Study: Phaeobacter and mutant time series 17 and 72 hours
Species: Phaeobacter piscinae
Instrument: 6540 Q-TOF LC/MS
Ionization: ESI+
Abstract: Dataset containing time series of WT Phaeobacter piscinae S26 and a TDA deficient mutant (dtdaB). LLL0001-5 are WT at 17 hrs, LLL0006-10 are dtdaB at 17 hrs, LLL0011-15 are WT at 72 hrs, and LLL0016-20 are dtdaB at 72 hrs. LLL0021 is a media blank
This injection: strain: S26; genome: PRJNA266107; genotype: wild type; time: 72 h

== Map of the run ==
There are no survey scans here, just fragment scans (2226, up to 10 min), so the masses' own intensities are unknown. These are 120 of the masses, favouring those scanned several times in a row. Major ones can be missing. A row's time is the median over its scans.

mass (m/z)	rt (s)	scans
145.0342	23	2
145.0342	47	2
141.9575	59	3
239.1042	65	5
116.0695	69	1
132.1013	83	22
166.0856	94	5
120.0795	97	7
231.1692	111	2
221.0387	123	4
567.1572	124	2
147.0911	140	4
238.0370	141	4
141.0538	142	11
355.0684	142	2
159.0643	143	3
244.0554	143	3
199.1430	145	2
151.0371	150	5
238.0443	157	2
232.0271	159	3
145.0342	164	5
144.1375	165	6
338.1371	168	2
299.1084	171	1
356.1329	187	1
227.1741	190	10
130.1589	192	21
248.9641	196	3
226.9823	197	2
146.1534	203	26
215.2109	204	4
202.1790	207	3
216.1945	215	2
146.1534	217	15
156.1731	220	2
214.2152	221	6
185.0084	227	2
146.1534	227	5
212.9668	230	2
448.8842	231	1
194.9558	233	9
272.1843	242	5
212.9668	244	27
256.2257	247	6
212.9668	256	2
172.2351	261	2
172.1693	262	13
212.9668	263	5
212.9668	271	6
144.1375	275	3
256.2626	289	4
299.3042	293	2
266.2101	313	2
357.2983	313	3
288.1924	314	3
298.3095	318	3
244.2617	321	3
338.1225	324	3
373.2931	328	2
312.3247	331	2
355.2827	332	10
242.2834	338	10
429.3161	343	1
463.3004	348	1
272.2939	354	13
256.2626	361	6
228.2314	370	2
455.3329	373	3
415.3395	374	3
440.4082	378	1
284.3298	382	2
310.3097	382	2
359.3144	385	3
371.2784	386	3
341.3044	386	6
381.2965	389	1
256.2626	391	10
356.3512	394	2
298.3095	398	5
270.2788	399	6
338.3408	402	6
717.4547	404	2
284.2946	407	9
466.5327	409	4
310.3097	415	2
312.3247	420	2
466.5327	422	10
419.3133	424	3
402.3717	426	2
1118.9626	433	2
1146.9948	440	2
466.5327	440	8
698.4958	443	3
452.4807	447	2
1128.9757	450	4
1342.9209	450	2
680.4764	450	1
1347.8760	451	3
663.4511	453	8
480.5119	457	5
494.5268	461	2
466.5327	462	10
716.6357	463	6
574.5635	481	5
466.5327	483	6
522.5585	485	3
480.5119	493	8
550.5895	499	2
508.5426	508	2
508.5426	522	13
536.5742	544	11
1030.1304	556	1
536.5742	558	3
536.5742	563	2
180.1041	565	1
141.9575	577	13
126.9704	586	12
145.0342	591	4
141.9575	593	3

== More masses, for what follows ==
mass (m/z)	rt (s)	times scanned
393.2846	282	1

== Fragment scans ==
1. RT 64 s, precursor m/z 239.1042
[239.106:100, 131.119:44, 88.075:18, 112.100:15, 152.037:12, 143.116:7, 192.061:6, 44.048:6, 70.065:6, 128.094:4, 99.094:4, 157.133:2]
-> [M+H]+, C8H18N2O4S, O=S(=O)([O-])CCN1CC[NH+](CCO)CC1, 4-(2-Hydroxyethyl)-1-piperazineethanesulfonic acid [level 2].
Peak assignments:
- 70.065: C4H8N+
- 88.075: C4H10NO+
- 131.119: C6H15N2O+
- 152.037: C4H10NO3S+
- 157.133: C8H17N2O+
- 239.106: C8H19N2O4S+ precursor

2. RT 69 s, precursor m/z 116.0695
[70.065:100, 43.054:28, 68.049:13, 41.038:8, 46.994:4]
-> [M+H]+, C5H9NO2, O=C(O)C1CCCN1, Proline [level 2]. (Carboxylic acids and derivatives).
Peak assignments:
- 41.038: C3H5+
- 43.054: C3H7+
- 68.049: C4H6N+
- 70.065: C4H8N+ pyrrolinium (proline/pyrrolidine immonium)

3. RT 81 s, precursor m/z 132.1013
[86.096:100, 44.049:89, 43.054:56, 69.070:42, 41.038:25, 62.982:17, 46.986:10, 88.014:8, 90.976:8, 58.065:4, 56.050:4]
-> Tentative: Leucine (C6H13NO2, [M+H]+), CC(C)CC(N)C(=O)O, or a close isomer. The spectrum does not separate it from Norleucine (CCCCC(N)C(=O)O).
Peak assignments:
- 41.038: C3H5+
- 43.054: C3H7+
- 44.049: C2H6N+
- 69.070: C5H9+
- 86.096: C5H12N+

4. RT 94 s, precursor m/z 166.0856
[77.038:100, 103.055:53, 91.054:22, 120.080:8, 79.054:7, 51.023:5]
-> [M+H]+ of Phenylalanine (C9H11NO2); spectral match. C(c1ccccc1)C(N)C(=O)O.
Peak assignments:
- 51.023: C4H3+
- 77.038: C6H5+ phenyl
- 79.054: C6H7+
- 91.054: C7H7+ benzyl/tropylium
- 103.055: C8H7+
- 120.080: C8H10N+ phenylalanine immonium

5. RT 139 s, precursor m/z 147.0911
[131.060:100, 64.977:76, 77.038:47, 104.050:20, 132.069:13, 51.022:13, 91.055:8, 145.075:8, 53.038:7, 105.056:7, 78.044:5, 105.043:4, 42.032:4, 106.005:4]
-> [M+H]+ of C9H10N2, probably Dimethylbenzimidazole, Cc1cc2nc[nH]c2cc1C. Likely class: Benzimidazoles.
Structure candidates for C9H10N2 [M+H]+, most likely first:
- Dimethylbenzimidazole, Cc1cc2nc[nH]c2cc1C (0.80)
- 4,7-dimethyl-3H-cyclopenta[d]pyrimidine, Cc1ccc2c(C)[nH]cnc1-2 (0.11)
- something else (0.09)
Peak assignments:
- 51.022: C4H3+
- 53.038: C4H5+
- 77.038: C6H5+ phenyl
- 91.055: C7H7+
- 104.050: C7H6N+
- 131.060: C8H7N2+
- 132.069: C8H8N2+•

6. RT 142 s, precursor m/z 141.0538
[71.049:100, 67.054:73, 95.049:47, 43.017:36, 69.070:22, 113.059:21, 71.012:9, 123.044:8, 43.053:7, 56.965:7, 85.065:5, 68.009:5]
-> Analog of 4-hydroxyphenylacetic acid (O=C(O)Cc1ccc(O)cc1); mass difference -12.0000, -C. That gives C7H8O3 ([M+H]+). The formula is firmer than the structure.
Peak assignments:
- 43.017: C2H3O+
- 43.053: C3H7+
- 67.054: C5H7+
- 69.070: C5H9+
- 71.049: C4H7O+
- 85.065: C5H9O+
- 95.049: C6H7O+
- 113.059: C6H9O2+

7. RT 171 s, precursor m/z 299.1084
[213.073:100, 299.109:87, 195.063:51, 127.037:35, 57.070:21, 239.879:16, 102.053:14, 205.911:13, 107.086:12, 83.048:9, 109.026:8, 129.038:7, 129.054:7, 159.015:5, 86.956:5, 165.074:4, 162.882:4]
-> [M+Na]+ of C12H20O7; best candidate, uncertain: 3R-[3R-(3R-Hydroxybutyryloxy)-butyryloxy)buteric acid, CC(O)CC(=O)OC(C)CC(=O)OC(C)CC(=O)O.
Structure candidates for C12H20O7 [M+Na]+, most likely first:
- 3R-[3R-(3R-Hydroxybutyryloxy)-butyryloxy)buteric acid, CC(O)CC(=O)OC(C)CC(=O)OC(C)CC(=O)O (0.66)
- something else (0.34)
Peak assignments:
- 57.070: C4H9+
- 83.048: C5H7O+
- 107.086: C8H11+
- 109.026: C4H6NaO2+
- 127.037: C4H8NaO3+
- 129.054: C6H9O3+
- 195.063: C8H12NaO4+
- 213.073: C8H14NaO5+
- 299.109: C12H20NaO7+ precursor

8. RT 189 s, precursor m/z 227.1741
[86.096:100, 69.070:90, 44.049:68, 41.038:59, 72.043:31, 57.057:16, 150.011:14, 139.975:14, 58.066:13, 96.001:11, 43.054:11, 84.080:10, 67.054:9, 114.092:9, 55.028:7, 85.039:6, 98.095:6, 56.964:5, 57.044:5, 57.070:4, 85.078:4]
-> C12H23N2O2+; most likely C12H22N2O2 as [M+H]+. No structure assigned. Likely class: Carboxylic acids and derivatives.
Structure candidates for C12H22N2O2 [M+H]+, most likely first:
- Cyclo(L-leucyl-leucyl), CC(C)CC1NC(=O)C(CC(C)C)NC1=O (0.15)
- Cyclo-(Leu-Ile), CCC(C)C1N=C(O)C(CC(C)C)N=C1O (0.10)
- something else (0.75)
Peak assignments:
- 41.038: C3H5+
- 43.054: C3H7+
- 44.049: C2H6N+
- 55.028: C2H3N2+
- 57.044: C2H5N2+
- 57.070: C4H9+
- 67.054: C5H7+
- 69.070: C5H9+
- 84.080: C5H10N+
- 85.039: C3H5N2O+
- 86.096: C5H12N+

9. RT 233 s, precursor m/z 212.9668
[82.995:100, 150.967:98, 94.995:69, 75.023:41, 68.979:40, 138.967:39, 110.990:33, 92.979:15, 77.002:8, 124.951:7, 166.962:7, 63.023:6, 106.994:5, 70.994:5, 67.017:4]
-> C8H4O3S2, seen as [M+H]+. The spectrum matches Tropodithietic Acid, OC(=O)c1c(=O)cccc2ssc12 (MSI level 2).
Peak assignments:
- 63.023: C5H3+
- 67.017: C4H3O+
- 68.979: C3HS+
- 82.995: C4H3S+
- 94.995: C5H3S+
- 110.990: C5H3OS+

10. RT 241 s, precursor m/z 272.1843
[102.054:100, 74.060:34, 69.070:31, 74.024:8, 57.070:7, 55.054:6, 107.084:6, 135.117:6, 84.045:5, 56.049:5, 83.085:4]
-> Putatively 3-hydroxy-C10-homoserine lactone (C14H25NO4, [M+H]+): CCCCCCCC(O)CC(=O)NC1CCOC1=O. Class: Organic acids and derivatives / Carboxylic acids and derivatives.
Peak assignments:
- 55.054: C4H7+
- 56.049: C3H6N+
- 57.070: C4H9+
- 69.070: C5H9+
- 74.024: C2H4NO2+
- 74.060: C3H8NO+
- 83.085: C6H11+
- 84.045: C4H6NO+
- 102.054: C4H8NO2+
- 107.084: C8H11+
- 135.117: C10H15+

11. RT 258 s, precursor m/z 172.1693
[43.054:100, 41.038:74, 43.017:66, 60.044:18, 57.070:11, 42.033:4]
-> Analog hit: N-Octyl-2-pyrrolidone | CCCCCCCCN1CCCC1=O | [M+H]+ | delta -26.0157 | -C2H2. That gives C10H21NO ([M+H]+). Probably C2H2 fewer; the site is not known. The formula is firmer than the structure.
Peak assignments:
- 41.038: C3H5+
- 42.033: C2H4N+
- 43.017: C2H3O+
- 43.054: C3H7+
- 57.070: C4H9+
- 60.044: C2H6NO+

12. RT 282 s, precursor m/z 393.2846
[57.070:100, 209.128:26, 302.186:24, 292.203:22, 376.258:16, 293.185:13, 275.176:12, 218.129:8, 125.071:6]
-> [M+NH4]+ of C21H33N3O3, probably CC(C)(C)C(=O)Nc1cc(NC(=O)C(C)(C)C)cc(NC(=O)C(C)(C)C)c1.
Structure candidates for C21H33N3O3 [M+NH4]+, most likely first:
- CC(C)(C)C(=O)Nc1cc(NC(=O)C(C)(C)C)cc(NC(=O)C(C)(C)C)c1 (0.71)
- CC(C)(C)C(=O)Nc1cccc(NC(=O)C(C)(C)C)c1NC(=O)C(C)(C)C (0.04)
- something else (0.25)
Peak assignments:
- 57.070: C4H9+
- 125.071: C6H9N2O+
- 209.128: C11H17N2O2+
- 218.129: C12H16N3O+
- 275.176: C16H23N2O2+
- 293.185: C16H25N2O3+
- 302.186: C19H26O3+•
- 376.258: C21H34N3O3+

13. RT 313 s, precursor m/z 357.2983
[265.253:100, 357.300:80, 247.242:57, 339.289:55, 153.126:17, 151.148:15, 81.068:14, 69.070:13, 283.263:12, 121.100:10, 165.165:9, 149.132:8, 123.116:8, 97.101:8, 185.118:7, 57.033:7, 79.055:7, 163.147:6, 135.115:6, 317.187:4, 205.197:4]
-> Level 3: C21H40O4 | [M+H]+ | MG 18:1 or isomer. The chain is known only by its carbons and double bonds. Belongs to monoacylglycerol.
Peak assignments:
- 79.055: C6H7+
- 97.101: C7H13+
- 121.100: C9H13+
- 123.116: C9H15+
- 149.132: C11H17+
- 151.148: C11H19+
- 247.242: C18H31+
- 265.253: C18H33O+
- 283.263: C18H35O2+
- 339.289: C21H39O3+
- 357.300: C21H41O4+ precursor

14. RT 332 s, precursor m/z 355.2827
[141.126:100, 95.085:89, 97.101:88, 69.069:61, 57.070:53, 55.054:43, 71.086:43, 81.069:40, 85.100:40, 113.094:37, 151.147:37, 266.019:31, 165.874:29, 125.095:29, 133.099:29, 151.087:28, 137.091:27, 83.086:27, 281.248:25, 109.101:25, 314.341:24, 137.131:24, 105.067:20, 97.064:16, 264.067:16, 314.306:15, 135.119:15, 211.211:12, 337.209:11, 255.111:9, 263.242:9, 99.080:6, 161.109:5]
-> C21H39O4+; most likely C21H38O4 as [M+H]+. No structure assigned.
Peak assignments:
- 55.054: C4H7+
- 57.070: C4H9+
- 69.069: C5H9+
- 71.086: C5H11+
- 81.069: C6H9+
- 83.086: C6H11+
- 85.100: C6H13+
- 95.085: C7H11+
- 97.064: C6H9O+
- 97.101: C7H13+
- 99.080: C6H11O+
- 109.101: C8H13+
- 125.095: C8H13O+
- 141.126: C9H17O+
- 281.248: C18H33O2+

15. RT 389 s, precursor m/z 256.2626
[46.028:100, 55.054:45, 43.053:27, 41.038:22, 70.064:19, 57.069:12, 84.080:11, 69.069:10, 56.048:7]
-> C16H34NO+; most likely C16H33NO as [M+H]+. No structure assigned.
Structure candidates for C16H33NO [M+H]+, most likely first:
- N-hexadecylidenehydroxylamine, CCCCCCCCCCCCCCCC=NO (0.06)
- N-pentadecylmethanimine oxide, C=[N+]([O-])CCCCCCCCCCCCCCC (0.05)
- something else (0.89)
Peak assignments:
- 41.038: C3H5+
- 43.053: C3H7+
- 46.028: CH4NO+
- 55.054: C4H7+
- 56.048: C3H6N+
- 57.069: C4H9+
- 69.069: C5H9+
- 70.064: C4H8N+
- 84.080: C5H10N+

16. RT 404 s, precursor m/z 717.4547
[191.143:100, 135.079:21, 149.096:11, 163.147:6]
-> [M+NH4]+ of C42H57N3O6, probably Antioxidant TH-1790, Cc1cc(C(C)(C)C)c(O)c(C)c1Cn1c(=O)n(Cc2c(C)cc(C(C)(C)C)c(O)c2C)c(=O)n(Cc2c(C)cc(C(C)(C)C)c(O)c2C)c1=O.
Structure candidates for C42H57N3O6 [M+NH4]+, most likely first:
- Antioxidant TH-1790, Cc1cc(C(C)(C)C)c(O)c(C)c1Cn1c(=O)n(Cc2c(C)cc(C(C)(C)C)c(O)c2C)c(=O)n(Cc2c(C)cc(C(C)(C)C)c(O)c2C)c1=O (0.82)
- something else (0.18)
Peak assignments:
- 135.079: C9H11O+
- 149.096: C10H13O+
- 163.147: C12H19+
- 191.143: C13H19O+

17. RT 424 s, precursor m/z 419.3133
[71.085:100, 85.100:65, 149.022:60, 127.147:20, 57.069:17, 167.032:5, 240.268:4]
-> [M+H]+, C26H42O4, CC(CCOC(=O)c1ccccc1C(=O)OCCC(C)CC(C)(C)C)CC(C)(C)C, Bis(3,5,5-trimethylhexyl) phthalate [level 2] Ambiguous: Diisononyl phthalate (CC(C)CCCCCCOC(=O)c1ccccc1C(=O)OCCCCCCC(C)C) fits too.
Peak assignments:
- 57.069: C4H9+
- 71.085: C5H11+
- 85.100: C6H13+
- 149.022: C8H5O3+

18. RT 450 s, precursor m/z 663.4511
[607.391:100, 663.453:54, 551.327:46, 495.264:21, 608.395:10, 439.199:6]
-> Level 3: C42H63O4P | [M+H]+ | Tris(2,4-di-tert-butylphenyl)phosphate or isomer | CC(C)(C)c1ccc(OP(=O)(Oc2ccc(C(C)(C)C)cc2C(C)(C)C)Oc2ccc(C(C)(C)C)cc2C(C)(C)C)c(C(C)(C)C)c1. Belongs to Organic acids and derivatives > Organic phosphoric acids and derivatives.
Peak assignments:
- 495.264: C30H40O4P+
- 551.327: C34H48O4P+
- 607.391: C38H56O4P+
- 663.453: C42H64O4P+ precursor

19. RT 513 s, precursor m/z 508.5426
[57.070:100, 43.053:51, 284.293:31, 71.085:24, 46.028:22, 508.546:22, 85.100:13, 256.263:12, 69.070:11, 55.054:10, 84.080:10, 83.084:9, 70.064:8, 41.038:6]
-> C34H70NO+; most likely C34H69NO as [M+H]+. No structure assigned.
Peak assignments:
- 41.038: C3H5+
- 43.053: C3H7+
- 46.028: CH4NO+
- 55.054: C4H7+
- 57.070: C4H9+
- 69.070: C5H9+
- 70.064: C4H8N+
- 71.085: C5H11+
- 84.080: C5H10N+
- 85.100: C6H13+
- 256.263: C16H34NO+
- 284.293: C18H38NO+
- 508.546: C34H70NO+ precursor

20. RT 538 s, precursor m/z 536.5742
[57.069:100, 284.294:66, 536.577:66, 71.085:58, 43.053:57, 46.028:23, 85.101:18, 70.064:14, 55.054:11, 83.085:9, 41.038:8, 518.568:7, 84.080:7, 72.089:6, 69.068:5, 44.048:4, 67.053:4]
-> C36H74NO+; most likely C36H73NO as [M+H]+. No structure assigned.
Structure candidates for C36H73NO [M+H]+, most likely first:
- N-octadecyloctadecanamide, CCCCCCCCCCCCCCCCCCNC(=O)CCCCCCCCCCCCCCCCC (0.34)
- N-octadecyloctadecan-1-imine oxide, CCCCCCCCCCCCCCCCCC=[N+]([O-])CCCCCCCCCCCCCCCCCC (0.07)
- 16-methyl-N-(16-methylheptadecyl)heptadecanamide, CC(C)CCCCCCCCCCCCCCCNC(=O)CCCCCCCCCCCCCCC(C)C (0.05)
- CCCCCCCCCCCCCCCCCCN(C=O)CCCCCCCCCCCCCCCCC (in silico) (0.04)
- something else (0.50)
Peak assignments:
- 41.038: C3H5+
- 43.053: C3H7+
- 46.028: CH4NO+
- 55.054: C4H7+
- 57.069: C4H9+
- 70.064: C4H8N+
- 71.085: C5H11+
- 83.085: C6H11+
- 84.080: C5H10N+
- 85.101: C6H13+
- 284.294: C18H38NO+
- 518.568: C36H72N+
- 536.577: C36H74NO+ precursor

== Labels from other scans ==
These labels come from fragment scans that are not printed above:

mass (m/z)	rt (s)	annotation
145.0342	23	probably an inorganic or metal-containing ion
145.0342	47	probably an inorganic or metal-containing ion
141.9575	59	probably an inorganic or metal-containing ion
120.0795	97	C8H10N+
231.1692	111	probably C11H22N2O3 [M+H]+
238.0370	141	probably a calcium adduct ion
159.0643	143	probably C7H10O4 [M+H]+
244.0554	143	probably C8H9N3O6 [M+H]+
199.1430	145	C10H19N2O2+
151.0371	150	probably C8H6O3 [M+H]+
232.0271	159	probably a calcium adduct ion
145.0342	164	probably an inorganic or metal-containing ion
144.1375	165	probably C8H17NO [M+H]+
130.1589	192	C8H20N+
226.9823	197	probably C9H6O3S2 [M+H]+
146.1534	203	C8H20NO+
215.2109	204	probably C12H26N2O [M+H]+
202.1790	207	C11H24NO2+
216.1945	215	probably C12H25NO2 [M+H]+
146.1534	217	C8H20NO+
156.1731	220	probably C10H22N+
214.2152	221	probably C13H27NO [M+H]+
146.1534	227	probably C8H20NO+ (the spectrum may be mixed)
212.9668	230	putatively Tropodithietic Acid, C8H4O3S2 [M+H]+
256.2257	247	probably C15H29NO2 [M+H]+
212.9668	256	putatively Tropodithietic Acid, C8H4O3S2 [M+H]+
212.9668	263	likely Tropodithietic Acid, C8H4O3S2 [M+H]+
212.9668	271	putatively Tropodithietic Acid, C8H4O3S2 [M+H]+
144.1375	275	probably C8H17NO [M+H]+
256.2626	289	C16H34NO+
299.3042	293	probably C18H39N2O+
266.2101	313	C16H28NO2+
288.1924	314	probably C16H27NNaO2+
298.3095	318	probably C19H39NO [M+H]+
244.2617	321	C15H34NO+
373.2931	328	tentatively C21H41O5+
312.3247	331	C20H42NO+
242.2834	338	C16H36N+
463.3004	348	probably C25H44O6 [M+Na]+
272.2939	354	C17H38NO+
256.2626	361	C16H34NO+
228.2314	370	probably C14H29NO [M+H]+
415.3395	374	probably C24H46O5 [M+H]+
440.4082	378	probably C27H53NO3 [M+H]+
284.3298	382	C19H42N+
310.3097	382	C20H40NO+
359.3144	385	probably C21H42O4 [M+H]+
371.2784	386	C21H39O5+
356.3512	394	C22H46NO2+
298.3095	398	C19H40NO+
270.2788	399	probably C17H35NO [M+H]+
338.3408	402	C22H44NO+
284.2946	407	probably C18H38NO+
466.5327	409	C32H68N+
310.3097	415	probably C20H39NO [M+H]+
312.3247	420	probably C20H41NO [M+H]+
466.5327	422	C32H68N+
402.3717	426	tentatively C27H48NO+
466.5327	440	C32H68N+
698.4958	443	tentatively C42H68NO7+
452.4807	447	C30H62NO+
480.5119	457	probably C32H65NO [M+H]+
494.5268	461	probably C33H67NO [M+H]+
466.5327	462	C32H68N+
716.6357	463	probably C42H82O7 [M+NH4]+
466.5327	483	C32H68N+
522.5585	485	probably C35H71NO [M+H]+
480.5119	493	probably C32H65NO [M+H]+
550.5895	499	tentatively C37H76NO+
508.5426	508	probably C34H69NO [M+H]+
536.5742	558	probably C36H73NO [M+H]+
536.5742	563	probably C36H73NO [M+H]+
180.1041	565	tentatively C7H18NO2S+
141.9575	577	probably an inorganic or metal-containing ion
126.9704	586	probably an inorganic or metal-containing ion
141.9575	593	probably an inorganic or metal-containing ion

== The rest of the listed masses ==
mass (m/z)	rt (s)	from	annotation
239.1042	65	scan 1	putatively 4-(2-Hydroxyethyl)-1-piperazineethanesulfonic acid, C8H18N2O4S [M+H]+, usually a lab contaminant
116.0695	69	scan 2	putatively Proline, C5H9NO2 [M+H]+
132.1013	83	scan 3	tentatively Leucine or an isomer, C6H13NO2 [M+H]+
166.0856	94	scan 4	putatively Phenylalanine, C9H11NO2 [M+H]+
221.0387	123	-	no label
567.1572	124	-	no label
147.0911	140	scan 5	likely Dimethylbenzimidazole, C9H10N2 [M+H]+
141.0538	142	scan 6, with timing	probably [M+H-H2O]+ of the molecule that gives 159.0643 (C7H10O4)
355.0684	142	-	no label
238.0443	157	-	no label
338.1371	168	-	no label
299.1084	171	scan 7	tentatively 3R-[3R-(3R-Hydroxybutyryloxy)-butyryloxy)buteric acid, C12H20O7 [M+Na]+
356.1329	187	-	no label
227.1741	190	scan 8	probably C12H22N2O2 [M+H]+
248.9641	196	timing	probably [M+Na]+ of the molecule that gives 226.9823 (C9H6O3S2)
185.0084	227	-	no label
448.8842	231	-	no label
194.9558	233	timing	probably [M+H-H2O]+ of the molecule that gives 212.9668 (putatively Tropodithietic Acid)
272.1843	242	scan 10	putatively 3-hydroxy-C10-homoserine lactone, C14H25NO4 [M+H]+
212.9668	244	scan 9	putatively Tropodithietic Acid, C8H4O3S2 [M+H]+
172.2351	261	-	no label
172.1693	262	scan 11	probably C10H21NO [M+H]+
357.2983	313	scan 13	tentatively MG 18:1 or an isomer, C21H40O4 [M+H]+
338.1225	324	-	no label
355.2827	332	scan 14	probably C21H38O4 [M+H]+
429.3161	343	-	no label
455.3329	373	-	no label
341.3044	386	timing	probably [M+H-H2O]+ of the molecule that gives 359.3144 (C21H42O4)
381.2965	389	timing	probably [M+Na]+ of the molecule that gives 359.3144 (C21H42O4)
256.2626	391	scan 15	probably C16H33NO [M+H]+
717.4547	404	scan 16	likely Antioxidant TH-1790, C42H57N3O6 [M+NH4]+, usually a lab contaminant
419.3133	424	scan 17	putatively Bis(3,5,5-trimethylhexyl) phthalate or an isomer, C26H42O4 [M+H]+, usually a lab contaminant
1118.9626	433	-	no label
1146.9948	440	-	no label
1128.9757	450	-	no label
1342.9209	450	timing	probably [2M+NH4]+ of the molecule that gives 663.4511 (tentatively Tris(2,4-di-tert-butylphenyl)phosphate or an isomer), usually a lab contaminant
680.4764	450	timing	probably [M+NH4]+ of the molecule that gives 663.4511 (tentatively Tris(2,4-di-tert-butylphenyl)phosphate or an isomer), usually a lab contaminant
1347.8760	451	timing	probably [2M+Na]+ of the molecule that gives 663.4511 (tentatively Tris(2,4-di-tert-butylphenyl)phosphate or an isomer), usually a lab contaminant
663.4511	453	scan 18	tentatively Tris(2,4-di-tert-butylphenyl)phosphate or an isomer, C42H63O4P [M+H]+, usually a lab contaminant
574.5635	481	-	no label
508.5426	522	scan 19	probably C34H69NO [M+H]+
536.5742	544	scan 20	probably C36H73NO [M+H]+
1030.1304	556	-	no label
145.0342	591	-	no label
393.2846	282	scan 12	likely CC(C)(C)C(=O)Nc1cc(NC(=O)C(C)(C)C)cc(NC(=O)C(C)(C)C)c1, C21H33N3O3 [M+NH4]+, usually a lab contaminant

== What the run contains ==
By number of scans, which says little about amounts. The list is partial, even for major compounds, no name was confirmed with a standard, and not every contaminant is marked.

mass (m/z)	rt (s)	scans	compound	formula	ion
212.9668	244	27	putatively Tropodithietic Acid	C8H4O3S2	[M+H]+
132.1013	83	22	tentatively Leucine or an isomer	C6H13NO2	[M+H]+
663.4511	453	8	tentatively Tris(2,4-di-tert-butylphenyl)phosphate or an isomer, usually a lab contaminant	C42H63O4P	[M+H]+
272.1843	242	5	putatively 3-hydroxy-C10-homoserine lactone	C14H25NO4	[M+H]+
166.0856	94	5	putatively Phenylalanine	C9H11NO2	[M+H]+
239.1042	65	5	putatively 4-(2-Hydroxyethyl)-1-piperazineethanesulfonic acid, usually a lab contaminant	C8H18N2O4S	[M+H]+
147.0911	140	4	likely Dimethylbenzimidazole	C9H10N2	[M+H]+
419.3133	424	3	putatively Bis(3,5,5-trimethylhexyl) phthalate or an isomer, usually a lab contaminant	C26H42O4	[M+H]+
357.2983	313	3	tentatively MG 18:1 or an isomer	C21H40O4	[M+H]+
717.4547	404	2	likely Antioxidant TH-1790, usually a lab contaminant	C42H57N3O6	[M+NH4]+
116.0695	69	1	putatively Proline	C5H9NO2	[M+H]+
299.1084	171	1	tentatively 3R-[3R-(3R-Hydroxybutyryloxy)-butyryloxy)buteric acid	C12H20O7	[M+Na]+
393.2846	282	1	likely CC(C)(C)C(=O)Nc1cc(NC(=O)C(C)(C)C)cc(NC(=O)C(C)(C)C)c1, usually a lab contaminant	C21H33N3O3	[M+NH4]+